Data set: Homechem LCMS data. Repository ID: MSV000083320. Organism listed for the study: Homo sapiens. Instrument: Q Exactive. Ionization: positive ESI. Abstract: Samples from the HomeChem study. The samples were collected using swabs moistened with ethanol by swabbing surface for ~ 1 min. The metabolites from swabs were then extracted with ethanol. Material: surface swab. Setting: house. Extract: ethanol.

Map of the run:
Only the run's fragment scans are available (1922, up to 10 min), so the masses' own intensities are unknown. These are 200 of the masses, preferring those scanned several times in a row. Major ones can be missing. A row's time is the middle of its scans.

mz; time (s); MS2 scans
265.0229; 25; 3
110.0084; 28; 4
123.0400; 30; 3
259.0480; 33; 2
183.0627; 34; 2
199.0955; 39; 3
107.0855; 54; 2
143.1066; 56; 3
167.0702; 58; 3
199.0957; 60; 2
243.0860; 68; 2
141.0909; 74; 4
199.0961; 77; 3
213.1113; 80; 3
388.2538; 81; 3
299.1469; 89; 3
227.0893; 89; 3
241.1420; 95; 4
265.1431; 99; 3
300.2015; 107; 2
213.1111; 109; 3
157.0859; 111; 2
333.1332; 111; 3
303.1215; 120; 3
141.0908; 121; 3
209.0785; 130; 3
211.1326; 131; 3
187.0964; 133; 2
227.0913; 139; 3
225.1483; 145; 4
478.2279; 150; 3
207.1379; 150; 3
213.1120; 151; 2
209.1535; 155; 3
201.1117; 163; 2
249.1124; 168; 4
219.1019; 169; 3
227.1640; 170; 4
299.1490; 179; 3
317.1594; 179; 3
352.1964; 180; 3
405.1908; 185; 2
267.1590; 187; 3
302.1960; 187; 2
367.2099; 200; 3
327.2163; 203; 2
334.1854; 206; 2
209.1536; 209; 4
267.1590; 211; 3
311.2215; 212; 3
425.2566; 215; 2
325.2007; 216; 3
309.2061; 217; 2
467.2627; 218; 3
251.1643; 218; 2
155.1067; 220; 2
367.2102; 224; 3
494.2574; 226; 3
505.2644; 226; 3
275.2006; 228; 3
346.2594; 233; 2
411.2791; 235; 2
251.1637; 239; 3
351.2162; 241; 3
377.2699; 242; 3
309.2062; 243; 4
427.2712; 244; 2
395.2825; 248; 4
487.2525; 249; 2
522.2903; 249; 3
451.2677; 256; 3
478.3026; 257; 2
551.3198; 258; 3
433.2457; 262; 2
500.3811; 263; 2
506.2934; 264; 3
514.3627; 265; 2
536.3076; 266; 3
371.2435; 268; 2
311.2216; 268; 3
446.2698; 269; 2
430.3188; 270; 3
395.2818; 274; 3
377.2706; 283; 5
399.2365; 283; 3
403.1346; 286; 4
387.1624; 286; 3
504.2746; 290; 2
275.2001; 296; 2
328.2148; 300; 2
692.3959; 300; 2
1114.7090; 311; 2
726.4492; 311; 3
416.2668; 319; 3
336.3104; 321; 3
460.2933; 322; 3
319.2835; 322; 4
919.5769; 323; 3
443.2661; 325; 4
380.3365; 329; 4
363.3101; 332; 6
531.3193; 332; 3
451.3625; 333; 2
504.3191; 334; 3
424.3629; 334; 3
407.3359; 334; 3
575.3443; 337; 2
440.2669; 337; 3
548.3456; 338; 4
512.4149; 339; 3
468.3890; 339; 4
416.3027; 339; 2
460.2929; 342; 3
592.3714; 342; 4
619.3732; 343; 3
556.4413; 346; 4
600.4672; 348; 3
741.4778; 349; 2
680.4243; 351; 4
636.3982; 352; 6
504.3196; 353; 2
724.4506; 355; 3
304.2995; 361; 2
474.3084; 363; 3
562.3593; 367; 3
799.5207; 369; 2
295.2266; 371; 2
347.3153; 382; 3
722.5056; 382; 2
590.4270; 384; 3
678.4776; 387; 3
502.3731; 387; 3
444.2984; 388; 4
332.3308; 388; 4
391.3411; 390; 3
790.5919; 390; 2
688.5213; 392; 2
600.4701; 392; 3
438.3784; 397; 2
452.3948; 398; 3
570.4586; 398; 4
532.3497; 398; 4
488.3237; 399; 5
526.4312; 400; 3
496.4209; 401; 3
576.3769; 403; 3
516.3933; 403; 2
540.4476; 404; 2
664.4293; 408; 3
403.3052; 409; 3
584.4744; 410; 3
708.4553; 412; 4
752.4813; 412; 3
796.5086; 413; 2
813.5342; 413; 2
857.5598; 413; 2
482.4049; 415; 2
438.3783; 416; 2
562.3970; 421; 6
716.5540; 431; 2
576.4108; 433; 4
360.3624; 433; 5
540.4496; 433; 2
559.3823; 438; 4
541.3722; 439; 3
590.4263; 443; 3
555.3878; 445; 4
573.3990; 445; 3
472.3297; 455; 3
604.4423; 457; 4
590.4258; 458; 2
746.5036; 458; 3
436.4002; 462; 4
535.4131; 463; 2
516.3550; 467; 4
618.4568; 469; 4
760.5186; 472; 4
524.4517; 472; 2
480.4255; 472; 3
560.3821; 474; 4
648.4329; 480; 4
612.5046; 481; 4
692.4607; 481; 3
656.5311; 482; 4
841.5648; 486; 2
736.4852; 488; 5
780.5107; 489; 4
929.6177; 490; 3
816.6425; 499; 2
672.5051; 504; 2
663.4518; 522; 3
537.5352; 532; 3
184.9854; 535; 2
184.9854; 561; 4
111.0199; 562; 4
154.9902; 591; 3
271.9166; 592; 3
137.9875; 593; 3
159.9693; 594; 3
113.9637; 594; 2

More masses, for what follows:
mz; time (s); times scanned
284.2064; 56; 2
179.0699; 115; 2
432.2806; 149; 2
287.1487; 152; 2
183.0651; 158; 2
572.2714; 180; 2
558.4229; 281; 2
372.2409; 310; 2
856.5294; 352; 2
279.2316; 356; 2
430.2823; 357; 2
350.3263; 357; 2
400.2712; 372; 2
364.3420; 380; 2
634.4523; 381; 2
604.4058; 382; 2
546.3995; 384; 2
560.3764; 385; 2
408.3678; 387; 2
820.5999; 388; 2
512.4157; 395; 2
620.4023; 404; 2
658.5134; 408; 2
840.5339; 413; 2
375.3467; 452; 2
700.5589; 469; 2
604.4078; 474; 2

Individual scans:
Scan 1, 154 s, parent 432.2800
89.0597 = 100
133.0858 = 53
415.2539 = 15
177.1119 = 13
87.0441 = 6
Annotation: [M+NH4]+ of C18H38O10, probably Nonaethylene glycol, OCCOCCOCCOCCOCCOCCOCCOCCOCCO. Likely class: Organooxygen compounds.
Peak formulas, by exact mass:
  87.0441 = C4H7O2+
  89.0597 = C4H9O2+
  133.0858 = C6H13O3+
  177.1119 = C8H17O4+
  415.2539 = C18H39O10+ (loss of NH3)
Chance of each structure for C18H38O10 [M+NH4]+:
  Nonaethylene glycol, OCCOCCOCCOCCOCCOCCOCCOCCOCCO: 88%
  not listed: 12%

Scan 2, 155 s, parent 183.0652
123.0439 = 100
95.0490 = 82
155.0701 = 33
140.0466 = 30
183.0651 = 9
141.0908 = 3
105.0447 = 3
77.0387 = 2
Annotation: Neutral formula C9H10O4 ([M+H]+); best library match Syringaldehyde, SMILES C(=O)c1cc(OC)c(O)c(OC)c1. Class: Benzenoids / Phenols.
Peak formulas, by exact mass:
  77.0387 = C6H5+ phenyl
  95.0490 = C6H7O+ (loss of C3H4O3)
  123.0439 = C7H7O2+ (loss of C2H4O2)
  140.0466 = C7H8O3+•
  155.0701 = C8H11O3+ (loss of CO)
  183.0651 = C9H11O4+ (precursor)

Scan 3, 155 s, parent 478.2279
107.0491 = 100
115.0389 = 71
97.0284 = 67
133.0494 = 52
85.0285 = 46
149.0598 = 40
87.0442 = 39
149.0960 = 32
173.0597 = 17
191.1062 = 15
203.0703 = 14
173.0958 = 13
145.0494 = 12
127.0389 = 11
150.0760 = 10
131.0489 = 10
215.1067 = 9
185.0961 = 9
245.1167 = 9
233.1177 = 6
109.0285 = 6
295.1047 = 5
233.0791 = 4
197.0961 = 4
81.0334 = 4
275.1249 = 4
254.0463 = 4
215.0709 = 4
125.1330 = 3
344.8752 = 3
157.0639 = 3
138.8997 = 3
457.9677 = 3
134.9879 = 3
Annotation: [M+NH4]+ of C21H32O11; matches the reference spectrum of CC(CCc1ccc(O)cc1)OC1OC(COC2OCC(O)(CO)C2O)C(O)C(O)C1O. Alternative with the same formula: 4-(4-Hydroxyphenyl)-2-butanyl 6-O-[(4xi)-alpha-L-threo-pentofuranosyl]-beta-D-glucopyranoside (CC(CCc1ccc(O)cc1)OC1OC(COC2OC(CO)C(O)C2O)C(O)C(O)C1O). Class: Lipids and lipid-like molecules / Fatty Acyls.
Peak formulas, by exact mass:
  85.0285 = C4H5O2+
  87.0442 = C4H7O2+
  97.0284 = C5H5O2+
  107.0491 = C7H7O+
  109.0285 = C6H5O2+
  115.0389 = C5H7O3+
  127.0389 = C6H7O3+
  131.0489 = C9H7O+
  133.0494 = C5H9O4+
  145.0494 = C6H9O4+
  149.0598 = C9H9O2+
  149.0960 = C10H13O+
  150.0760 = C5H12NO4+
  157.0639 = C11H9O+
  173.0597 = C11H9O2+
  173.0958 = C12H13O+
  185.0961 = C13H13O+
  191.1062 = C12H15O2+
  197.0961 = C14H13O+
  203.0703 = C12H11O3+
  215.0709 = C13H11O3+
  215.1067 = C14H15O2+
  233.1177 = C14H17O3+
  245.1167 = C15H17O3+

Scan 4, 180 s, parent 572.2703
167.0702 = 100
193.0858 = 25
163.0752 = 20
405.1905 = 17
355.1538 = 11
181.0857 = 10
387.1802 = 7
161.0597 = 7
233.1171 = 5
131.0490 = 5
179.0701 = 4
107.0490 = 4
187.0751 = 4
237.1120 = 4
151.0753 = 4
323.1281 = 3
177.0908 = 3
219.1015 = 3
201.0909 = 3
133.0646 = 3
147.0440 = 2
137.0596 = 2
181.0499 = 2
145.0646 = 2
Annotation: Tentatively Ssioriside, COc1cc(CC(CO)C(COC2OCC(O)C(O)C2O)Cc2cc(OC)c(O)c(OC)c2)cc(OC)c1O or a related isomer (C27H38O12, [M+NH4]+). Likely class: Lignan glycosides.
Peak formulas, by exact mass:
  107.0490 = C7H7O+
  131.0490 = C9H7O+
  161.0597 = C10H9O2+
  163.0752 = C10H11O2+
  167.0702 = C9H11O3+
  179.0701 = C10H11O3+
  181.0857 = C10H13O3+
  193.0858 = C11H13O3+
  233.1171 = C14H17O3+
  405.1905 = C22H29O7+

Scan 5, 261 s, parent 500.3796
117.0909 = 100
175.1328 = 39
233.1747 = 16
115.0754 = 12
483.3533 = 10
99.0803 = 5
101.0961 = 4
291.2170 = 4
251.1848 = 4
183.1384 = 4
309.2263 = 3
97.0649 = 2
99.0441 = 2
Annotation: [M+NH4]+ of C24H50O9, probably PPG (8), CC(O)COC(C)COC(C)COC(C)COC(C)COC(C)COC(C)COC(C)CO. Likely class: Organooxygen compounds.
Peak formulas, by exact mass:
  99.0803 = C6H11O+
  101.0961 = C6H13O+
  115.0754 = C6H11O2+
  117.0909 = C6H13O2+
  175.1328 = C9H19O3+
  233.1747 = C12H25O4+
  483.3533 = C24H51O9+ (loss of NH3)
Chance of each structure for C24H50O9 [M+NH4]+:
  PPG (8), CC(O)COC(C)COC(C)COC(C)COC(C)COC(C)COC(C)COC(C)CO: 77%
  OCCCOCCCOCCCOCCCOCCCOCCCOCCCOCCCO: 5%
  CC(O)COC(C)COC(C)COC(C)COCC(C)OCC(C)OCC(C)OCC(C)O: 4%
  not listed: 14%

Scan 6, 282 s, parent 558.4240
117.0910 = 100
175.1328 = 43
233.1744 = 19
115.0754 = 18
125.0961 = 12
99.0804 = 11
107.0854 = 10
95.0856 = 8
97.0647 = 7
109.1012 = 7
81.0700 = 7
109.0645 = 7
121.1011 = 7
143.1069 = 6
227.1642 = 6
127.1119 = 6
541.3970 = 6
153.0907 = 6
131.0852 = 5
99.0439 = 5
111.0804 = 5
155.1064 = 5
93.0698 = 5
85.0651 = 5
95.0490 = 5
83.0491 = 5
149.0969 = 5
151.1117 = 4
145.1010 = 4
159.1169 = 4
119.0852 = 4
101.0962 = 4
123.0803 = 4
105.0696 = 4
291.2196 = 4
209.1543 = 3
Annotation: [M+NH4]+ of C27H56O10, probably PPG (9), CC(O)COC(C)COC(C)COC(C)COC(C)COC(C)COC(C)COC(C)COC(C)CO.
Peak formulas, by exact mass:
  81.0700 = C6H9+
  83.0491 = C5H7O+
  85.0651 = C5H9O+
  93.0698 = C7H9+
  95.0490 = C6H7O+
  95.0856 = C7H11+
  97.0647 = C6H9O+
  99.0439 = C5H7O2+
  99.0804 = C6H11O+
  107.0854 = C8H11+
  109.0645 = C7H9O+
  109.1012 = C8H13+
  111.0804 = C7H11O+
  115.0754 = C6H11O2+
  117.0910 = C6H13O2+
  121.1011 = C9H13+
  125.0961 = C8H13O+
  127.1119 = C8H15O+
  131.0852 = C10H11+
  143.1069 = C8H15O2+
  145.1010 = C11H13+
  149.0969 = C10H13O+
  151.1117 = C10H15O+
  153.0907 = C9H13O2+
  155.1064 = C9H15O2+
  175.1328 = C9H19O3+
  227.1642 = C13H23O3+
  233.1744 = C12H25O4+
Chance of each structure for C27H56O10 [M+NH4]+:
  PPG (9), CC(O)COC(C)COC(C)COC(C)COC(C)COC(C)COC(C)COC(C)COC(C)CO: 82%
  not listed: 18%

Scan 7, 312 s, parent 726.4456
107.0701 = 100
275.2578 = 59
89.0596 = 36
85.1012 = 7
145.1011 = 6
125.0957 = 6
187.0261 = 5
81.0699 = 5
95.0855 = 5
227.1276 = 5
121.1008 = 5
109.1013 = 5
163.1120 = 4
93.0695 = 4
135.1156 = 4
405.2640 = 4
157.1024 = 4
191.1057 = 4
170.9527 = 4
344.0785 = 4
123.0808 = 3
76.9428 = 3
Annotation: Tentatively 2-(2-dodecoxyethoxy)ethyl hydrogen sulfate, CCCCCCCCCCCCOCCOCCOS(=O)(=O)O or a related isomer (C16H34O6S, [2M+NH4]+). This ion alone may not settle the call.
Peak formulas, by exact mass:
  81.0699 = C6H9+
  85.1012 = C6H13+
  89.0596 = C4H9O2+
  93.0695 = C7H9+
  95.0855 = C7H11+
  107.0701 = C4H11O3+
  109.1013 = C8H13+
  121.1008 = C9H13+
  125.0957 = C8H13O+
  145.1011 = C11H13+
  163.1120 = C11H15O+
  227.1276 = C12H19O4+
  275.2578 = C16H35O3+

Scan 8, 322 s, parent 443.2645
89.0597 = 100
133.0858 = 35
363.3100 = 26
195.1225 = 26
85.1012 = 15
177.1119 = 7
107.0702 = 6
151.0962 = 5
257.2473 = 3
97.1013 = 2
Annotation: [M+H]+ of C20H42O8S; probably CCCCCCCCCCCCOCCOCCOCCOCCOS(=O)(=O)O or a near isomer. Likely class: Organic sulfuric acids and derivatives.
Peak formulas, by exact mass:
  85.1012 = C6H13+
  89.0597 = C4H9O2+
  107.0702 = C4H11O3+
  133.0858 = C6H13O3+
  151.0962 = C6H15O4+
  177.1119 = C8H17O4+
  195.1225 = C8H19O5+
  363.3100 = C20H43O5+ (loss of SO3)

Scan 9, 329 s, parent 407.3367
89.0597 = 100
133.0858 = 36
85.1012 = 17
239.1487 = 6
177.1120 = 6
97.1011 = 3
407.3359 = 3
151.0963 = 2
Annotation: Level 3: C22H46O6 | [M+H]+ | Laureth-5 or isomer | CCCCCCCCCCCCOCCOCCOCCOCCOCCO The spectrum does not place double bonds or branches. Compound class: Organic oxygen compounds / Organooxygen compounds.
Peak formulas, by exact mass:
  85.1012 = C6H13+
  97.1011 = C7H13+
  151.0963 = C6H15O4+
  239.1487 = C10H23O6+
  407.3359 = C22H47O6+ (precursor)

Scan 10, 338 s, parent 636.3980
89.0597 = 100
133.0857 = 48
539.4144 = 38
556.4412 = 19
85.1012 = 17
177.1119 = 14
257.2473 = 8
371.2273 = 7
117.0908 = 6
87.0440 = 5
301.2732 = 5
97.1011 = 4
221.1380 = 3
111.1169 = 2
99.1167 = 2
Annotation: [M+NH4]+ of C28H58O12S; probably CCCCCCCCCCCCOCCOCCOCCOCCOCCOCCOCCOCCOS(=O)(=O)O or a near isomer. Likely class: Organic sulfuric acids and derivatives.
Peak formulas, by exact mass:
  85.1012 = C6H13+
  87.0440 = C4H7O2+
  89.0597 = C4H9O2+
  117.0908 = C6H13O2+
  133.0857 = C6H13O3+
  177.1119 = C8H17O4+
  257.2473 = C16H33O2+
  301.2732 = C18H37O3+
  371.2273 = C16H35O9+
  539.4144 = C28H59O9+ (loss of H3NO3S)

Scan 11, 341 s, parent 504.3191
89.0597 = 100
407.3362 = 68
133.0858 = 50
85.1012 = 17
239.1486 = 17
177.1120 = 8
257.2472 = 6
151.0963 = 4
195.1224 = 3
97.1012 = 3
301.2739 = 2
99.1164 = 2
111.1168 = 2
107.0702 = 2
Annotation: [M+NH4]+ of C22H46O9S; probably C12-alkyl-5-ethoxy-sulfate, CCCCCCCCCCCCOCCOCCOCCOCCOCCOS(=O)(=O)O or a near isomer. Likely class: Organic sulfuric acids and derivatives.
Peak formulas, by exact mass:
  85.1012 = C6H13+
  89.0597 = C4H9O2+
  133.0858 = C6H13O3+
  151.0963 = C6H15O4+
  177.1120 = C8H17O4+
  239.1486 = C10H23O6+
  257.2472 = C16H33O2+
  407.3362 = C22H47O6+ (loss of H3NO3S)

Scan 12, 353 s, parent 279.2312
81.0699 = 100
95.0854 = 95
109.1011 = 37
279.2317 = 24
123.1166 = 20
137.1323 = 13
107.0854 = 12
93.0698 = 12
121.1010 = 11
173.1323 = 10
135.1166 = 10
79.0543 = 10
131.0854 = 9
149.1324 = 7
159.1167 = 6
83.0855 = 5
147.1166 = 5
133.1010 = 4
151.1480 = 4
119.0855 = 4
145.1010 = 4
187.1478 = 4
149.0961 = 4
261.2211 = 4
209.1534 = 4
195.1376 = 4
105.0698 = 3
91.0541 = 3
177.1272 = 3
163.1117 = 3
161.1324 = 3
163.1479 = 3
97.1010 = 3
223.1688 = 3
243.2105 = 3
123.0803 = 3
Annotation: C18H30O2, seen as [M+H]+: FA 18:3. Class: fatty acid.
Peak formulas, by exact mass:
  79.0543 = C6H7+
  81.0699 = C6H9+
  83.0855 = C6H11+
  91.0541 = C7H7+
  93.0698 = C7H9+
  95.0854 = C7H11+
  97.1010 = C7H13+
  105.0698 = C8H9+
  107.0854 = C8H11+
  109.1011 = C8H13+
  119.0855 = C9H11+
  121.1010 = C9H13+
  123.0803 = C8H11O+
  123.1166 = C9H15+
  131.0854 = C10H11+
  133.1010 = C10H13+
  135.1166 = C10H15+
  137.1323 = C10H17+
  145.1010 = C11H13+
  147.1166 = C11H15+
  149.0961 = C10H13O+
  149.1324 = C11H17+
  151.1480 = C11H19+
  161.1324 = C12H17+
  163.1117 = C11H15O+
  163.1479 = C12H19+
  177.1272 = C12H17O+
  195.1376 = C12H19O2+ (loss of C6H12)
  209.1534 = C13H21O2+ (loss of C5H10)
  223.1688 = C14H23O2+ (loss of C4H8)
  243.2105 = C18H27+ (loss of 2 H2O)
  261.2211 = C18H29O+ (loss of H2O)
  279.2317 = C18H31O2+ (precursor)

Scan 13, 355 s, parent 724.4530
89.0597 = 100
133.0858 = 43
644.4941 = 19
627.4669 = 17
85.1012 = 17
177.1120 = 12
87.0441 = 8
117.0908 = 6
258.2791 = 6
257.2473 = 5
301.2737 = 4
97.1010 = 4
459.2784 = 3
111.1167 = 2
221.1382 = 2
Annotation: Tentatively CCCCCCCCCCCCOCCOCCOCCOCCOCCOCCOCCOCCOCCOCCOS(=O)(=O)O or a related isomer (C32H66O14S, [M+NH4]+). Likely class: Organic sulfuric acids and derivatives.
Peak formulas, by exact mass:
  85.1012 = C6H13+
  87.0441 = C4H7O2+
  89.0597 = C4H9O2+
  117.0908 = C6H13O2+
  133.0858 = C6H13O3+
  177.1120 = C8H17O4+
  257.2473 = C16H33O2+
  258.2791 = C16H36NO+
  627.4669 = C32H67O11+ (loss of H3NO3S)

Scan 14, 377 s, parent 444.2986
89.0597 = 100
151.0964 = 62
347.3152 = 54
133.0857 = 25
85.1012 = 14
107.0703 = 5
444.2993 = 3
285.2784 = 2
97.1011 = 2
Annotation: [M+NH4]+ of C20H42O7S; probably 2-[2-(2-tetradecoxyethoxy)ethoxy]ethyl hydrogen sulfate, CCCCCCCCCCCCCCOCCOCCOCCOS(=O)(=O)O or a near isomer. Likely class: Organic sulfuric acids and derivatives.
Peak formulas, by exact mass:
  85.1012 = C6H13+
  89.0597 = C4H9O2+
  107.0703 = C4H11O3+
  133.0857 = C6H13O3+
  151.0964 = C6H15O4+
  347.3152 = C20H43O4+ (loss of H3NO3S)
  444.2993 = C20H46NO7S+ (precursor)

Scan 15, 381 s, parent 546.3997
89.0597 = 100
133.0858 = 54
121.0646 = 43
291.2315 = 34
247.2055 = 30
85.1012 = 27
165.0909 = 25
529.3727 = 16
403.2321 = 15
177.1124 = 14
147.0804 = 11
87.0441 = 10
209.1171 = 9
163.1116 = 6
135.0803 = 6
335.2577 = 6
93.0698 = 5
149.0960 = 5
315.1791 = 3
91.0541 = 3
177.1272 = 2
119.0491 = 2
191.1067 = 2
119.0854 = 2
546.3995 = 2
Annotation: Tentatively CCCCCCCCCc1ccc(OCCOCCOCCOCCOCCOCCOCCO)cc1 or a related isomer (C29H52O8, [M+NH4]+). Likely class: Benzene and substituted derivatives.
Peak formulas, by exact mass:
  85.1012 = C6H13+
  87.0441 = C4H7O2+
  93.0698 = C7H9+
  121.0646 = C8H9O+
  135.0803 = C9H11O+
  147.0804 = C10H11O+
  149.0960 = C10H13O+
  163.1116 = C11H15O+
  165.0909 = C10H13O2+
  209.1171 = C12H17O3+
  247.2055 = C17H27O+
  291.2315 = C19H31O2+
  403.2321 = C20H35O8+
  529.3727 = C29H53O8+ (loss of NH3)
  546.3995 = C29H56NO8+ (precursor)
Chance of each structure for C29H52O8 [M+NH4]+:
  CCCCCCCCCc1ccc(OCCOCCOCCOCCOCCOCCOCCO)cc1: 22%
  CCCCCCC(C)(C)c1ccc(OCCOCCOCCOCCOCCOCCOCCO)cc1: 18%
  not listed: 60%

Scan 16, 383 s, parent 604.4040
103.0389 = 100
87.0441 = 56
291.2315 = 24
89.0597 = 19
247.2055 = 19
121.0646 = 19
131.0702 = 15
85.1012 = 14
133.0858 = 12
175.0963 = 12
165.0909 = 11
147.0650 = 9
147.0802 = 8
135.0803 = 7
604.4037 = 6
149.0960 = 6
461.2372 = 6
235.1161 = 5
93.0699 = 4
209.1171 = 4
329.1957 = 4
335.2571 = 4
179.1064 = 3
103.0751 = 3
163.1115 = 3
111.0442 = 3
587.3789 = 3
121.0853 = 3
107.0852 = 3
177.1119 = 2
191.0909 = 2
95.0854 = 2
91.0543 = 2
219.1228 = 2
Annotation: Tentatively CCCCCCCCCc1ccc(OCCOCCOCCOCCOCCOCCOCCOCC(=O)O)cc1 or a related isomer (C31H54O10, [M+NH4]+). Likely class: Phenol ethers.
Peak formulas, by exact mass:
  85.1012 = C6H13+
  87.0441 = C4H7O2+
  89.0597 = C4H9O2+
  103.0389 = C4H7O3+
  121.0646 = C8H9O+
  131.0702 = C6H11O3+
  133.0858 = C6H13O3+
  135.0803 = C9H11O+
  147.0650 = C6H11O4+
  147.0802 = C10H11O+
  149.0960 = C10H13O+
  165.0909 = C10H13O2+
  175.0963 = C8H15O4+
  247.2055 = C17H27O+
  291.2315 = C19H31O2+
  461.2372 = C22H37O10+
  604.4037 = C31H58NO10+ (precursor)
Chance of each structure for C31H54O10 [M+NH4]+:
  CCCCCCCCCc1ccc(OCCOCCOCCOCCOCCOCCOCCOCC(=O)O)cc1: 39%
  CCC(C)CCC(CC)c1ccc(OCCOCCOCCOCCOCCOCCOCCOCC(=O)O)cc1: 5%
  CCCCCCC(C)(C)c1ccc(OCCOCCOCCOCCOCCOCCOCCOCC(=O)O)cc1 (in silico): 3%
  not listed: 53%

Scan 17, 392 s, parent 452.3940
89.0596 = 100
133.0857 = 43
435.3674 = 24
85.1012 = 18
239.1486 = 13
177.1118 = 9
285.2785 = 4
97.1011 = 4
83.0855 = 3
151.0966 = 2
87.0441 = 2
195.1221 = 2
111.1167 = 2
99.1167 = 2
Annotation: Tentatively CCCCCCCCCCCCCCOCCOCCOCCOCCOCCO or a related isomer (C24H50O6, [M+NH4]+). Likely class: Organooxygen compounds.
Peak formulas, by exact mass:
  85.1012 = C6H13+
  239.1486 = C10H23O6+
  435.3674 = C24H51O6+ (loss of NH3)

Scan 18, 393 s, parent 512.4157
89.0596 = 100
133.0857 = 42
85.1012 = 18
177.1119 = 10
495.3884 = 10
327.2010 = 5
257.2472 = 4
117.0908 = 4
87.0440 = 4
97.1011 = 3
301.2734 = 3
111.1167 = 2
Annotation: [M+NH4]+ of C26H54O8; probably Dodecylheptaglycol, CCCCCCCCCCCCOCCOCCOCCOCCOCCOCCOCCO or a near isomer. Likely class: Organooxygen compounds.
Peak formulas, by exact mass:
  85.1012 = C6H13+
  89.0596 = C4H9O2+
  133.0857 = C6H13O3+
  177.1119 = C8H17O4+
  257.2472 = C16H33O2+
  327.2010 = C14H31O8+
  495.3884 = C26H55O8+ (loss of NH3)

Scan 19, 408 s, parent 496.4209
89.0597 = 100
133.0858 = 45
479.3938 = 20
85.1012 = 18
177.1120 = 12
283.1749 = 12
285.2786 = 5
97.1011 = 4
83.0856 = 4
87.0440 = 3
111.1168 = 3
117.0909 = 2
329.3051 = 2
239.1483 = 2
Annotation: Tentatively 3,6,9,12,15,18-Hexaoxadotriacontan-1-ol, CCCCCCCCCCCCCCOCCOCCOCCOCCOCCOCCO or a related isomer (C26H54O7, [M+NH4]+). Likely class: Organooxygen compounds.
Peak formulas, by exact mass:
  85.1012 = C6H13+
  97.1011 = C7H13+
  283.1749 = C12H27O7+
  479.3938 = C26H55O7+ (loss of NH3)

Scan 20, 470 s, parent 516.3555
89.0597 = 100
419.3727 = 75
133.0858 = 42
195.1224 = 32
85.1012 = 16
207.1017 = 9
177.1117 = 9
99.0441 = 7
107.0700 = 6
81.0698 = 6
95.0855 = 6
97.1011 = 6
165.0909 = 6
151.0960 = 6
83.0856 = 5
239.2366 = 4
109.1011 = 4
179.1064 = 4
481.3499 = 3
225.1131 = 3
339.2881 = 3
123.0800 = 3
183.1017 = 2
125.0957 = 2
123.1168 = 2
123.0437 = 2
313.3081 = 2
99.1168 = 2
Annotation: Tentatively CCCCCCCCCCCCCCCCOCCOCCOCCOCCOS(=O)(=O)O or a related isomer (C24H50O8S, [M+NH4]+).
Peak formulas, by exact mass:
  81.0698 = C6H9+
  83.0856 = C6H11+
  85.1012 = C6H13+
  89.0597 = C4H9O2+
  95.0855 = C7H11+
  97.1011 = C7H13+
  99.0441 = C5H7O2+
  107.0700 = C4H11O3+
  133.0858 = C6H13O3+
  151.0960 = C6H15O4+
  165.0909 = C10H13O2+
  177.1117 = C8H17O4+
  195.1224 = C8H19O5+
  207.1017 = C12H15O3+
  239.2366 = C16H31O+
  419.3727 = C24H51O5+ (loss of H3NO3S)

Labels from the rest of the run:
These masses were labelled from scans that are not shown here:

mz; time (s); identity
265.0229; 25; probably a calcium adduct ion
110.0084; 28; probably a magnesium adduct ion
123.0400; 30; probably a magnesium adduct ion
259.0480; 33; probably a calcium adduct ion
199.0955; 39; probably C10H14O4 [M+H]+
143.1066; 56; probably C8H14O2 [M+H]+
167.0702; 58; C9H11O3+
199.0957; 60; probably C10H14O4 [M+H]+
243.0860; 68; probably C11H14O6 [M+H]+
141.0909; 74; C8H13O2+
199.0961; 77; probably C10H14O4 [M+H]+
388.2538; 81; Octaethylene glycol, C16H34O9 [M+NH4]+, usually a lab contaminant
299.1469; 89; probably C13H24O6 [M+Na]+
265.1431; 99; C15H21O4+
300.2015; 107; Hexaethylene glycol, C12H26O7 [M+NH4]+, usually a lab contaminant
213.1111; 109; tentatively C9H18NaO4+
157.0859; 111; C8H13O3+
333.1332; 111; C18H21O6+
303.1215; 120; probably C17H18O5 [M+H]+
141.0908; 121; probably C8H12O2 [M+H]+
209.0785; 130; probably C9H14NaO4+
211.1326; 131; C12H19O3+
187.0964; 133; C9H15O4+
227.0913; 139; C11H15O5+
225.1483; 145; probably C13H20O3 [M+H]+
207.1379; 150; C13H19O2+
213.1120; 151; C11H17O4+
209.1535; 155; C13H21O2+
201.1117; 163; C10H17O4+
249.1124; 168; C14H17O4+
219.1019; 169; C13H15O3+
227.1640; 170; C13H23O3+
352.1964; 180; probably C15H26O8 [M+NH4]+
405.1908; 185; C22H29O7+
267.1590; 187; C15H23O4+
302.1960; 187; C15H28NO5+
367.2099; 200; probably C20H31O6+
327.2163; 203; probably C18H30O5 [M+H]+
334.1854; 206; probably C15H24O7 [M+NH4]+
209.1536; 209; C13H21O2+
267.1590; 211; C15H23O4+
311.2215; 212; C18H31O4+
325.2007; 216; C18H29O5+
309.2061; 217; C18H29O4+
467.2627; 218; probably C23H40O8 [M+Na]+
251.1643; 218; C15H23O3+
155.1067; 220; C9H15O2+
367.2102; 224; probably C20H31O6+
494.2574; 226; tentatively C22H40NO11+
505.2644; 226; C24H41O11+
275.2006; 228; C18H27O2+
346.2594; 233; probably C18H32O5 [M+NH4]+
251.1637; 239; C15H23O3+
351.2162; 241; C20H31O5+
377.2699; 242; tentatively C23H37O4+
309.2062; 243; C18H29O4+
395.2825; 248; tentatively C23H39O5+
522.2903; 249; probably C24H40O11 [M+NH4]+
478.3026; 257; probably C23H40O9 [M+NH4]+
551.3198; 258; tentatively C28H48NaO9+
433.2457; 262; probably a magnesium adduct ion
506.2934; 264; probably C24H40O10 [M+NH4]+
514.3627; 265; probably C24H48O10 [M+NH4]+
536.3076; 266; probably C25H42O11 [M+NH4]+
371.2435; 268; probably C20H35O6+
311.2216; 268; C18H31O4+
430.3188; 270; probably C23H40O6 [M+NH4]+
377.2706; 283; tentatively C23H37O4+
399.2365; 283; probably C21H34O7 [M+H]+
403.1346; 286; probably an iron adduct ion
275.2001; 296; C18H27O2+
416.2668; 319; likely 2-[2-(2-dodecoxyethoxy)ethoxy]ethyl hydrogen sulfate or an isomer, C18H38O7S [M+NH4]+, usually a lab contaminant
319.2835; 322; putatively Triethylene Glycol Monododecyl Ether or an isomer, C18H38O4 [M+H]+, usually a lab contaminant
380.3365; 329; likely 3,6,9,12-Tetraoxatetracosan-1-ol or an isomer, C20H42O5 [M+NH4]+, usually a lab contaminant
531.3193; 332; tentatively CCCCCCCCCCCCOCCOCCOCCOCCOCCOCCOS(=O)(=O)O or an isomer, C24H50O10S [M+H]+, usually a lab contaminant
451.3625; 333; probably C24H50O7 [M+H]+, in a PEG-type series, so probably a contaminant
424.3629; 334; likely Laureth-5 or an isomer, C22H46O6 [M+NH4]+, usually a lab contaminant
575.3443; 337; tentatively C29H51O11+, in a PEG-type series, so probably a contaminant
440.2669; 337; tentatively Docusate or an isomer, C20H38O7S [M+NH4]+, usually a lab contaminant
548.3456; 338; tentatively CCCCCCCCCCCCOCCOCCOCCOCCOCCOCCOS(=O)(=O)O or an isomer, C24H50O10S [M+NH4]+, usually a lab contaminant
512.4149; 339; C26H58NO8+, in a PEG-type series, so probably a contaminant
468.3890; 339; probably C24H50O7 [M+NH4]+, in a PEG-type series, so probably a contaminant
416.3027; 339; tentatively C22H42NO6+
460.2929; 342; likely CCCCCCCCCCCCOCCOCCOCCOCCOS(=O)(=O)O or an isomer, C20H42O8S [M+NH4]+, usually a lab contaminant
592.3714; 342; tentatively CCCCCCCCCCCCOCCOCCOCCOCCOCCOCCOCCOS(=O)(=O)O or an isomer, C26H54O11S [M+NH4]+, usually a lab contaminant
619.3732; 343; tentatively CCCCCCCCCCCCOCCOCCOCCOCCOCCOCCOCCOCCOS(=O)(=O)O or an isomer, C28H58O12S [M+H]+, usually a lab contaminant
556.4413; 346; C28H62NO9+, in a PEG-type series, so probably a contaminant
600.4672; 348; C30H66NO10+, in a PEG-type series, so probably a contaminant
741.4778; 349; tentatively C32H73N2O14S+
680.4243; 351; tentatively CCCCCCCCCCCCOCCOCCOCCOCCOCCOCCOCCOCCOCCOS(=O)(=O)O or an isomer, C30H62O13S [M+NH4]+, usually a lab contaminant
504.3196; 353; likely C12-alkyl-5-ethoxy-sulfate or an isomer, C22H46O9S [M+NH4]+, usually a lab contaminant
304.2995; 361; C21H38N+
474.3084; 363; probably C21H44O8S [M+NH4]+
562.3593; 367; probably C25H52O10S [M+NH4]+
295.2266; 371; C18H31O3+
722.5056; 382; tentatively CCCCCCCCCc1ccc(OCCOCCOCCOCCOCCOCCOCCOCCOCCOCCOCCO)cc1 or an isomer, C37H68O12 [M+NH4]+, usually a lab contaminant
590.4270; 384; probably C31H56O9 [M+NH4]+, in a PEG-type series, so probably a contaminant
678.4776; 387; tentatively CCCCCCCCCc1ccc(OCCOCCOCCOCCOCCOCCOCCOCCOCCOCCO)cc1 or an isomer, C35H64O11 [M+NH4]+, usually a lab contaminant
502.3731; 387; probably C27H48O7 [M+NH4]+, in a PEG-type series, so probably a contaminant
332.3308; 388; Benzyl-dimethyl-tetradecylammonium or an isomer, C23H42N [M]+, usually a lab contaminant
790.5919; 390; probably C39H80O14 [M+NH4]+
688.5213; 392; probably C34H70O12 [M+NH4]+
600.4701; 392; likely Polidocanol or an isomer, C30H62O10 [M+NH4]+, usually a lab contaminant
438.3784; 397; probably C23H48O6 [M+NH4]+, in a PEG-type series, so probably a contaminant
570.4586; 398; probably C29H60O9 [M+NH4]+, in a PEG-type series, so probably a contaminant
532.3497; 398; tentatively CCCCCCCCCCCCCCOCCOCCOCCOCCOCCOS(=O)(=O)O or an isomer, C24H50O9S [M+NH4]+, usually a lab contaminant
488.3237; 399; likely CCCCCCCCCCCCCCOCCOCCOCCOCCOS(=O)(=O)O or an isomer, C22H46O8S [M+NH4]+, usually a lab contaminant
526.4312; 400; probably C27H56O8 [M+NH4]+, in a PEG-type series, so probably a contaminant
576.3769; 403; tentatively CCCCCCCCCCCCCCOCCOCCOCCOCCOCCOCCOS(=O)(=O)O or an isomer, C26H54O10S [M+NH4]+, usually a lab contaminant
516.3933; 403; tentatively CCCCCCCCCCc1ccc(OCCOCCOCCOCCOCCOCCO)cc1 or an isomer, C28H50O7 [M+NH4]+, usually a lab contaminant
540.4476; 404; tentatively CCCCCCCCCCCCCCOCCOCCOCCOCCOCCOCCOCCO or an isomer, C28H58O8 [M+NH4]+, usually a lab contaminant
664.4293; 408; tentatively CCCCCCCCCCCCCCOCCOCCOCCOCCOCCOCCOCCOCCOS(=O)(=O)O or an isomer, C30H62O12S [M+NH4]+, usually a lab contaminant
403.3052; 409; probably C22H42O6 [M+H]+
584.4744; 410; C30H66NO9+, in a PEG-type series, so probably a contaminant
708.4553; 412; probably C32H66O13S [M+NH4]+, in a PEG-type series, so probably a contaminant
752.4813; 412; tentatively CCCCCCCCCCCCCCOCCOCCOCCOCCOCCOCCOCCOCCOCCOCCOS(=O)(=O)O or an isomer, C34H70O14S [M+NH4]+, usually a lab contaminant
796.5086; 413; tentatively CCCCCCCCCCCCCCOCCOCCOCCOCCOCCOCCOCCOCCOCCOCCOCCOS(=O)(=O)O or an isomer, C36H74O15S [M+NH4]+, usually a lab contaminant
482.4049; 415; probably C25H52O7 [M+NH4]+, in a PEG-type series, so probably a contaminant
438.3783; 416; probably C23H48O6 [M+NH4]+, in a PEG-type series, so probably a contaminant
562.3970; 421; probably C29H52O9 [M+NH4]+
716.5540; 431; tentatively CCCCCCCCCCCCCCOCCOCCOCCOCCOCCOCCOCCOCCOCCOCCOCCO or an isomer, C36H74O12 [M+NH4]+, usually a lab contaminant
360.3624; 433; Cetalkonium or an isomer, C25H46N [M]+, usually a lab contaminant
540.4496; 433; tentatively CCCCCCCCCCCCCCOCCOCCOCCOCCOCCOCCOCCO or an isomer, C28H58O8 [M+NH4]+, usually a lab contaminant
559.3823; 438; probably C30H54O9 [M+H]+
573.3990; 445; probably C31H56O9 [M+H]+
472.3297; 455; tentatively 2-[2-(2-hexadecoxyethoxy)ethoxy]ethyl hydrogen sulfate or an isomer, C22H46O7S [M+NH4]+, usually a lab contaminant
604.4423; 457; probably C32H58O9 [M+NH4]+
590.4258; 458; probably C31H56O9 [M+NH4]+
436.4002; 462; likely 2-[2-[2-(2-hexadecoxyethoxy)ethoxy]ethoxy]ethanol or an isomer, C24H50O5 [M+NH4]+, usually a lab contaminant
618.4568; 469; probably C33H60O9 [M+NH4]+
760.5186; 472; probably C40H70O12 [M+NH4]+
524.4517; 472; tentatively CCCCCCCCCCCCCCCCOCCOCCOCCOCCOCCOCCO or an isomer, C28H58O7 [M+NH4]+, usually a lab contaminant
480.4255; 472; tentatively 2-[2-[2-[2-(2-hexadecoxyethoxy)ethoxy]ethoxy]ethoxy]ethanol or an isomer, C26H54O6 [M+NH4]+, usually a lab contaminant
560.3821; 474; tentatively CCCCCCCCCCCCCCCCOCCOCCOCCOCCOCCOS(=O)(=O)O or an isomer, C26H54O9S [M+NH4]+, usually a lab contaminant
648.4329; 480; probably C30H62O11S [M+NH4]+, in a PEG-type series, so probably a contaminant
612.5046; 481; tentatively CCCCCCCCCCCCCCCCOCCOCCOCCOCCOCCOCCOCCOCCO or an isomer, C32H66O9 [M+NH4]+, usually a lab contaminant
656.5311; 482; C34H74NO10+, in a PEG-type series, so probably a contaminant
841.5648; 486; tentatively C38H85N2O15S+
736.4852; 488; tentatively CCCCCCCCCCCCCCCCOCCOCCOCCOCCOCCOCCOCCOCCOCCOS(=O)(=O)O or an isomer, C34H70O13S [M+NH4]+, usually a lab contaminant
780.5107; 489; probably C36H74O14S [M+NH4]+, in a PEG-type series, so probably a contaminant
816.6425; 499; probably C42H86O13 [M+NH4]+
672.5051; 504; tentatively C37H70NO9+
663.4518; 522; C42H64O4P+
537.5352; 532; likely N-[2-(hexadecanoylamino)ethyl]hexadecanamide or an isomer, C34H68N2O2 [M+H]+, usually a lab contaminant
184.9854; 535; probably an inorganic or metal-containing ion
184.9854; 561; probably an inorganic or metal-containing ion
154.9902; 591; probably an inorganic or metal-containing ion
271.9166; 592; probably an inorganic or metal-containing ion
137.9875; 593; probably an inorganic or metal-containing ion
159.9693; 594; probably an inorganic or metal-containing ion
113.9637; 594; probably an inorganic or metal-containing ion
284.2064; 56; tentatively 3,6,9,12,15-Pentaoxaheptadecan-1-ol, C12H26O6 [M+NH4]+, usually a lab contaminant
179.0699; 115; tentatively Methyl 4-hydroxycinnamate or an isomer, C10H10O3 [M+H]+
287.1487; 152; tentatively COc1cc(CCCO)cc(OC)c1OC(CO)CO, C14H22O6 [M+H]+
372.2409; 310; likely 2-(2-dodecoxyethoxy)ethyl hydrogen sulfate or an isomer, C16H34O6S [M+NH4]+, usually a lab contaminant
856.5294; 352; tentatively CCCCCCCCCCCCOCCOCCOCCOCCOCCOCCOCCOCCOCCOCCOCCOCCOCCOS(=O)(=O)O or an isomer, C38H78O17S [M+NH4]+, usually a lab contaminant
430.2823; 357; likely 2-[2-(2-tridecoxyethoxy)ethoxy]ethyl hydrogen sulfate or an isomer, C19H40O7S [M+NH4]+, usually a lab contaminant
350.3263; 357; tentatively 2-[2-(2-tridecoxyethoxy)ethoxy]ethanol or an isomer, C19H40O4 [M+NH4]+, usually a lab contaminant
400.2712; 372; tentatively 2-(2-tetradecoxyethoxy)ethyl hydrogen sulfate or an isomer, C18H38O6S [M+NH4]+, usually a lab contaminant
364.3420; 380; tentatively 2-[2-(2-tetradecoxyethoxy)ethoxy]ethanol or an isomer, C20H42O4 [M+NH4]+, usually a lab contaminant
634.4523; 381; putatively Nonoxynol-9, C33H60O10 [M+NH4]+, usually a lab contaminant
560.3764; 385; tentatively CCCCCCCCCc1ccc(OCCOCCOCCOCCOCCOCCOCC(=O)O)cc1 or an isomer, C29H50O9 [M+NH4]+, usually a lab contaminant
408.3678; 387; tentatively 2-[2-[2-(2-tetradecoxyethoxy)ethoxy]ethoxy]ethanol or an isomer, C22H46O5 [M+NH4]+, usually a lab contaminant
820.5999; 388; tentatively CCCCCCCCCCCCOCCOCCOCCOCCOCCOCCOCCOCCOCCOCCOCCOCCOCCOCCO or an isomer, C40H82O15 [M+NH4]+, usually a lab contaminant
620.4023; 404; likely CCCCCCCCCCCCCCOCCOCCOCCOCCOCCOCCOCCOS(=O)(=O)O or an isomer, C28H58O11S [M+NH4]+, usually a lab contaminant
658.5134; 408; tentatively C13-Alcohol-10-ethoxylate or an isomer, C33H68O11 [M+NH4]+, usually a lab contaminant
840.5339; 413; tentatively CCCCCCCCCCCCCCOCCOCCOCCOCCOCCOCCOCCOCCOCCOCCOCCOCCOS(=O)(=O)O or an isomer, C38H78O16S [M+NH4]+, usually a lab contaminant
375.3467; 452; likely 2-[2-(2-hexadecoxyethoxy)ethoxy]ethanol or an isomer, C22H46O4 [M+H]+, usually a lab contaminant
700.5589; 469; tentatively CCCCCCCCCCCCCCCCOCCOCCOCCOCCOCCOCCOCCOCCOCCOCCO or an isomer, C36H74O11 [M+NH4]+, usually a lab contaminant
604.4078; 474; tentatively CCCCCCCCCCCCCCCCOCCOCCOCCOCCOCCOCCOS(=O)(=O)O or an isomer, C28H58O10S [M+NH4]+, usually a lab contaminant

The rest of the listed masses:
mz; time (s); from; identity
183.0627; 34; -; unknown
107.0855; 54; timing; probably [M+H-2H2O]+ of the molecule that gives 143.1066 (C8H14O2)
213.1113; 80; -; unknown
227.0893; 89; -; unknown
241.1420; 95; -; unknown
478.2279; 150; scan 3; putatively CC(CCc1ccc(O)cc1)OC1OC(COC2OCC(O)(CO)C2O)C(O)C(O)C1O or an isomer, C21H32O11 [M+NH4]+
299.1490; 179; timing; probably [M+H-2H2O]+ of the molecule that gives 352.1964 (C15H26O8)
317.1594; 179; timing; probably [M+H-H2O]+ of the molecule that gives 352.1964 (C15H26O8)
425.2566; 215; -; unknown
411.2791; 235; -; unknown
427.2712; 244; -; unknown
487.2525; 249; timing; probably [M+H-H2O]+ of the molecule that gives 522.2903 (C24H40O11)
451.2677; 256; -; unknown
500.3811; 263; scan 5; likely PPG (8), C24H50O9 [M+NH4]+, usually a lab contaminant
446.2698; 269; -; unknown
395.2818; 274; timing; probably [M+H-H2O]+ of the molecule that gives 430.3188 (C23H40O6)
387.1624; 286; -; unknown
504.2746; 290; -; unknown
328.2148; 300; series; likely an ethoxylated polymer, one of a series 44.026 Da apart in neutral mass
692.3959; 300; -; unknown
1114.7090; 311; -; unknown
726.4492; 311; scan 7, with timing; probably [2M+NH4]+ of the molecule that gives 372.2409 (likely 2-(2-dodecoxyethoxy)ethyl hydrogen sulfate or an isomer), usually a lab contaminant
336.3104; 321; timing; probably [M+NH4]+ of the molecule that gives 319.2835 (putatively Triethylene Glycol Monododecyl Ether or an isomer), usually a lab contaminant
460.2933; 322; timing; probably [M+NH4]+ of the molecule that gives 443.2661 (likely CCCCCCCCCCCCOCCOCCOCCOCCOS(=O)(=O)O or an isomer), usually a lab contaminant
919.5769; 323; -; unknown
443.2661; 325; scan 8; likely CCCCCCCCCCCCOCCOCCOCCOCCOS(=O)(=O)O or an isomer, C20H42O8S [M+H]+, usually a lab contaminant
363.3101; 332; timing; probably [M+H]+ of the molecule that gives 380.3365 (likely 3,6,9,12-Tetraoxatetracosan-1-ol or an isomer), usually a lab contaminant
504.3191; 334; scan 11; likely C12-alkyl-5-ethoxy-sulfate or an isomer, C22H46O9S [M+NH4]+, usually a lab contaminant
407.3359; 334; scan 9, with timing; probably [M+H]+ of the molecule that gives 424.3629 (likely Laureth-5 or an isomer), usually a lab contaminant
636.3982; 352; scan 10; likely CCCCCCCCCCCCOCCOCCOCCOCCOCCOCCOCCOCCOS(=O)(=O)O or an isomer, C28H58O12S [M+NH4]+, usually a lab contaminant
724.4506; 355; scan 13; tentatively CCCCCCCCCCCCOCCOCCOCCOCCOCCOCCOCCOCCOCCOCCOS(=O)(=O)O or an isomer, C32H66O14S [M+NH4]+, usually a lab contaminant
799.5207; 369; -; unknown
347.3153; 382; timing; probably [M+H]+ of the molecule that gives 364.3420 (tentatively 2-[2-(2-tetradecoxyethoxy)ethoxy]ethanol or an isomer), usually a lab contaminant
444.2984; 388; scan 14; likely 2-[2-(2-tetradecoxyethoxy)ethoxy]ethyl hydrogen sulfate or an isomer, C20H42O7S [M+NH4]+, usually a lab contaminant
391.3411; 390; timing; probably [M+H]+ of the molecule that gives 408.3678 (C22H46O5), usually a lab contaminant
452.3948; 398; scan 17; tentatively CCCCCCCCCCCCCCOCCOCCOCCOCCOCCO or an isomer, C24H50O6 [M+NH4]+, usually a lab contaminant
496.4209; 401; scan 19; tentatively 3,6,9,12,15,18-Hexaoxadotriacontan-1-ol or an isomer, C26H54O7 [M+NH4]+, usually a lab contaminant
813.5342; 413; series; likely an ethoxylated polymer, one of a series 44.026 Da apart in neutral mass
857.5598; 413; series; likely an ethoxylated polymer, one of a series 44.026 Da apart in neutral mass
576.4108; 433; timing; probably [M+NH4]+ of the molecule that gives 559.3823 (C30H54O9)
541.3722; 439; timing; probably [M+H-H2O]+ of the molecule that gives 559.3823 (C30H54O9)
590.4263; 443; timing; probably [M+NH4]+ of the molecule that gives 573.3990 (C31H56O9)
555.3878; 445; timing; probably [M+H-H2O]+ of the molecule that gives 573.3990 (C31H56O9)
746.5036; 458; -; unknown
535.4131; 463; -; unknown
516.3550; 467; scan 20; tentatively CCCCCCCCCCCCCCCCOCCOCCOCCOCCOS(=O)(=O)O or an isomer, C24H50O8S [M+NH4]+, usually a lab contaminant
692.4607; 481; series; likely an ethoxylated polymer, one of a series 44.026 Da apart in neutral mass
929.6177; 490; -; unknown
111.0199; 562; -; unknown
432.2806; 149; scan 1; likely Nonaethylene glycol, C18H38O10 [M+NH4]+, usually a lab contaminant
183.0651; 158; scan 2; putatively Syringaldehyde, C9H10O4 [M+H]+
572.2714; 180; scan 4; tentatively Ssioriside or an isomer, C27H38O12 [M+NH4]+
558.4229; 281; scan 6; likely PPG (9), C27H56O10 [M+NH4]+, usually a lab contaminant
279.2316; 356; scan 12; putatively FA 18:3, C18H30O2 [M+H]+
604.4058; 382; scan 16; tentatively CCCCCCCCCc1ccc(OCCOCCOCCOCCOCCOCCOCCOCC(=O)O)cc1 or an isomer, C31H54O10 [M+NH4]+, usually a lab contaminant
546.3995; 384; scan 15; tentatively CCCCCCCCCc1ccc(OCCOCCOCCOCCOCCOCCOCCO)cc1 or an isomer, C29H52O8 [M+NH4]+, usually a lab contaminant
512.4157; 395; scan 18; likely Dodecylheptaglycol or an isomer, C26H54O8 [M+NH4]+, usually a lab contaminant

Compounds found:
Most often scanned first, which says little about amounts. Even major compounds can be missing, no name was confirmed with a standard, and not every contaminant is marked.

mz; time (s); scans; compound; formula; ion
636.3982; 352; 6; likely CCCCCCCCCCCCOCCOCCOCCOCCOCCOCCOCCOCCOS(=O)(=O)O or an isomer, usually a lab contaminant; C28H58O12S; [M+NH4]+
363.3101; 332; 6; likely 3,6,9,12-Tetraoxatetracosan-1-ol or an isomer, usually a lab contaminant; C20H42O5; probably [M+H]+
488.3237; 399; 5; likely CCCCCCCCCCCCCCOCCOCCOCCOCCOS(=O)(=O)O or an isomer, usually a lab contaminant; C22H46O8S; [M+NH4]+
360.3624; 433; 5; Cetalkonium or an isomer, usually a lab contaminant; C25H46N; [M]+
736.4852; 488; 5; tentatively CCCCCCCCCCCCCCCCOCCOCCOCCOCCOCCOCCOCCOCCOCCOS(=O)(=O)O or an isomer, usually a lab contaminant; C34H70O13S; [M+NH4]+
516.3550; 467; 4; tentatively CCCCCCCCCCCCCCCCOCCOCCOCCOCCOS(=O)(=O)O or an isomer, usually a lab contaminant; C24H50O8S; [M+NH4]+
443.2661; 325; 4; likely CCCCCCCCCCCCOCCOCCOCCOCCOS(=O)(=O)O or an isomer, usually a lab contaminant; C20H42O8S; [M+H]+
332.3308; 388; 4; Benzyl-dimethyl-tetradecylammonium or an isomer, usually a lab contaminant; C23H42N; [M]+
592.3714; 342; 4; tentatively CCCCCCCCCCCCOCCOCCOCCOCCOCCOCCOCCOS(=O)(=O)O or an isomer, usually a lab contaminant; C26H54O11S; [M+NH4]+
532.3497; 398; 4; tentatively CCCCCCCCCCCCCCOCCOCCOCCOCCOCCOS(=O)(=O)O or an isomer, usually a lab contaminant; C24H50O9S; [M+NH4]+
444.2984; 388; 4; likely 2-[2-(2-tetradecoxyethoxy)ethoxy]ethyl hydrogen sulfate or an isomer, usually a lab contaminant; C20H42O7S; [M+NH4]+
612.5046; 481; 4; tentatively CCCCCCCCCCCCCCCCOCCOCCOCCOCCOCCOCCOCCOCCO or an isomer, usually a lab contaminant; C32H66O9; [M+NH4]+
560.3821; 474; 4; tentatively CCCCCCCCCCCCCCCCOCCOCCOCCOCCOCCOS(=O)(=O)O or an isomer, usually a lab contaminant; C26H54O9S; [M+NH4]+
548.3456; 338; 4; tentatively CCCCCCCCCCCCOCCOCCOCCOCCOCCOCCOS(=O)(=O)O or an isomer, usually a lab contaminant; C24H50O10S; [M+NH4]+
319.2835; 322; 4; putatively Triethylene Glycol Monododecyl Ether or an isomer, usually a lab contaminant; C18H38O4; [M+H]+
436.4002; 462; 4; likely 2-[2-[2-(2-hexadecoxyethoxy)ethoxy]ethoxy]ethanol or an isomer, usually a lab contaminant; C24H50O5; [M+NH4]+
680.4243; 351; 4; tentatively CCCCCCCCCCCCOCCOCCOCCOCCOCCOCCOCCOCCOCCOS(=O)(=O)O or an isomer, usually a lab contaminant; C30H62O13S; [M+NH4]+
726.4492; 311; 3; likely 2-(2-dodecoxyethoxy)ethyl hydrogen sulfate or an isomer, usually a lab contaminant; C16H34O6S; probably [2M+NH4]+
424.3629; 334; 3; likely Laureth-5 or an isomer, usually a lab contaminant; C22H46O6; [M+NH4]+
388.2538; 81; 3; Octaethylene glycol, usually a lab contaminant; C16H34O9; [M+NH4]+
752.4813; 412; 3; tentatively CCCCCCCCCCCCCCOCCOCCOCCOCCOCCOCCOCCOCCOCCOCCOS(=O)(=O)O or an isomer, usually a lab contaminant; C34H70O14S; [M+NH4]+
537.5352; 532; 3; likely N-[2-(hexadecanoylamino)ethyl]hexadecanamide or an isomer, usually a lab contaminant; C34H68N2O2; [M+H]+
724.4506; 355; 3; tentatively CCCCCCCCCCCCOCCOCCOCCOCCOCCOCCOCCOCCOCCOCCOS(=O)(=O)O or an isomer, usually a lab contaminant; C32H66O14S; [M+NH4]+
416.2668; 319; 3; likely 2-[2-(2-dodecoxyethoxy)ethoxy]ethyl hydrogen sulfate or an isomer, usually a lab contaminant; C18H38O7S; [M+NH4]+
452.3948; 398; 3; tentatively CCCCCCCCCCCCCCOCCOCCOCCOCCOCCO or an isomer, usually a lab contaminant; C24H50O6; [M+NH4]+
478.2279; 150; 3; putatively CC(CCc1ccc(O)cc1)OC1OC(COC2OCC(O)(CO)C2O)C(O)C(O)C1O or an isomer; C21H32O11; [M+NH4]+
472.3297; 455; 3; tentatively 2-[2-(2-hexadecoxyethoxy)ethoxy]ethyl hydrogen sulfate or an isomer, usually a lab contaminant; C22H46O7S; [M+NH4]+
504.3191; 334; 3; likely C12-alkyl-5-ethoxy-sulfate or an isomer, usually a lab contaminant; C22H46O9S; [M+NH4]+
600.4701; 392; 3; likely Polidocanol or an isomer, usually a lab contaminant; C30H62O10; [M+NH4]+
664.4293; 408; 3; tentatively CCCCCCCCCCCCCCOCCOCCOCCOCCOCCOCCOCCOCCOS(=O)(=O)O or an isomer, usually a lab contaminant; C30H62O12S; [M+NH4]+
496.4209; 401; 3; tentatively 3,6,9,12,15,18-Hexaoxadotriacontan-1-ol or an isomer, usually a lab contaminant; C26H54O7; [M+NH4]+
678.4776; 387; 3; tentatively CCCCCCCCCc1ccc(OCCOCCOCCOCCOCCOCCOCCOCCOCCOCCO)cc1 or an isomer, usually a lab contaminant; C35H64O11; [M+NH4]+
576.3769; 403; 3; tentatively CCCCCCCCCCCCCCOCCOCCOCCOCCOCCOCCOS(=O)(=O)O or an isomer, usually a lab contaminant; C26H54O10S; [M+NH4]+
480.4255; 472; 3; tentatively 2-[2-[2-[2-(2-hexadecoxyethoxy)ethoxy]ethoxy]ethoxy]ethanol or an isomer, usually a lab contaminant; C26H54O6; [M+NH4]+
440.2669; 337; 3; tentatively Docusate or an isomer, usually a lab contaminant; C20H38O7S; [M+NH4]+
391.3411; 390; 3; tentatively 2-[2-[2-(2-tetradecoxyethoxy)ethoxy]ethoxy]ethanol or an isomer, usually a lab contaminant; C22H46O5; probably [M+H]+
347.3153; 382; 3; tentatively 2-[2-(2-tetradecoxyethoxy)ethoxy]ethanol or an isomer, usually a lab contaminant; C20H42O4; probably [M+H]+
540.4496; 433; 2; tentatively CCCCCCCCCCCCCCOCCOCCOCCOCCOCCOCCOCCO or an isomer, usually a lab contaminant; C28H58O8; [M+NH4]+
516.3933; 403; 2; tentatively CCCCCCCCCCc1ccc(OCCOCCOCCOCCOCCOCCO)cc1 or an isomer, usually a lab contaminant; C28H50O7; [M+NH4]+
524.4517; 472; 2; tentatively CCCCCCCCCCCCCCCCOCCOCCOCCOCCOCCOCCO or an isomer, usually a lab contaminant; C28H58O7; [M+NH4]+
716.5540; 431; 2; tentatively CCCCCCCCCCCCCCOCCOCCOCCOCCOCCOCCOCCOCCOCCOCCOCCO or an isomer, usually a lab contaminant; C36H74O12; [M+NH4]+
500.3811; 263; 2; likely PPG (8), usually a lab contaminant; C24H50O9; [M+NH4]+
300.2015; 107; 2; Hexaethylene glycol, usually a lab contaminant; C12H26O7; [M+NH4]+
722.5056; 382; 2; tentatively CCCCCCCCCc1ccc(OCCOCCOCCOCCOCCOCCOCCOCCOCCOCCOCCO)cc1 or an isomer, usually a lab contaminant; C37H68O12; [M+NH4]+
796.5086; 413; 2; tentatively CCCCCCCCCCCCCCOCCOCCOCCOCCOCCOCCOCCOCCOCCOCCOCCOS(=O)(=O)O or an isomer, usually a lab contaminant; C36H74O15S; [M+NH4]+
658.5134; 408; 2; tentatively C13-Alcohol-10-ethoxylate or an isomer, usually a lab contaminant; C33H68O11; [M+NH4]+
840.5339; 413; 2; tentatively CCCCCCCCCCCCCCOCCOCCOCCOCCOCCOCCOCCOCCOCCOCCOCCOCCOS(=O)(=O)O or an isomer, usually a lab contaminant; C38H78O16S; [M+NH4]+
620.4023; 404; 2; likely CCCCCCCCCCCCCCOCCOCCOCCOCCOCCOCCOCCOS(=O)(=O)O or an isomer, usually a lab contaminant; C28H58O11S; [M+NH4]+
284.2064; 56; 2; tentatively 3,6,9,12,15-Pentaoxaheptadecan-1-ol, usually a lab contaminant; C12H26O6; [M+NH4]+
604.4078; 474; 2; tentatively CCCCCCCCCCCCCCCCOCCOCCOCCOCCOCCOCCOS(=O)(=O)O or an isomer, usually a lab contaminant; C28H58O10S; [M+NH4]+
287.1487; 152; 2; tentatively COc1cc(CCCO)cc(OC)c1OC(CO)CO; C14H22O6; [M+H]+
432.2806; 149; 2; likely Nonaethylene glycol, usually a lab contaminant; C18H38O10; [M+NH4]+
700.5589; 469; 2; tentatively CCCCCCCCCCCCCCCCOCCOCCOCCOCCOCCOCCOCCOCCOCCOCCO or an isomer, usually a lab contaminant; C36H74O11; [M+NH4]+
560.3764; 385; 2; tentatively CCCCCCCCCc1ccc(OCCOCCOCCOCCOCCOCCOCC(=O)O)cc1 or an isomer, usually a lab contaminant; C29H50O9; [M+NH4]+
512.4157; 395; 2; likely Dodecylheptaglycol or an isomer, usually a lab contaminant; C26H54O8; [M+NH4]+
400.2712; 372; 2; tentatively 2-(2-tetradecoxyethoxy)ethyl hydrogen sulfate or an isomer, usually a lab contaminant; C18H38O6S; [M+NH4]+
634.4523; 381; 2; putatively Nonoxynol-9, usually a lab contaminant; C33H60O10; [M+NH4]+
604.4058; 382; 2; tentatively CCCCCCCCCc1ccc(OCCOCCOCCOCCOCCOCCOCCOCC(=O)O)cc1 or an isomer, usually a lab contaminant; C31H54O10; [M+NH4]+
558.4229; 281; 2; likely PPG (9), usually a lab contaminant; C27H56O10; [M+NH4]+
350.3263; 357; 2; tentatively 2-[2-(2-tridecoxyethoxy)ethoxy]ethanol or an isomer, usually a lab contaminant; C19H40O4; [M+NH4]+
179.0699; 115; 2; tentatively Methyl 4-hydroxycinnamate or an isomer; C10H10O3; [M+H]+
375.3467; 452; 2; likely 2-[2-(2-hexadecoxyethoxy)ethoxy]ethanol or an isomer, usually a lab contaminant; C22H46O4; [M+H]+
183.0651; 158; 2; putatively Syringaldehyde; C9H10O4; [M+H]+
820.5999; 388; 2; tentatively CCCCCCCCCCCCOCCOCCOCCOCCOCCOCCOCCOCCOCCOCCOCCOCCOCCOCCO or an isomer, usually a lab contaminant; C40H82O15; [M+NH4]+
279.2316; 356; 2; putatively FA 18:3; C18H30O2; [M+H]+
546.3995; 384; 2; tentatively CCCCCCCCCc1ccc(OCCOCCOCCOCCOCCOCCOCCO)cc1 or an isomer, usually a lab contaminant; C29H52O8; [M+NH4]+
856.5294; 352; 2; tentatively CCCCCCCCCCCCOCCOCCOCCOCCOCCOCCOCCOCCOCCOCCOCCOCCOCCOS(=O)(=O)O or an isomer, usually a lab contaminant; C38H78O17S; [M+NH4]+
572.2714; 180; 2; tentatively Ssioriside or an isomer; C27H38O12; [M+NH4]+
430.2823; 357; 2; likely 2-[2-(2-tridecoxyethoxy)ethoxy]ethyl hydrogen sulfate or an isomer, usually a lab contaminant; C19H40O7S; [M+NH4]+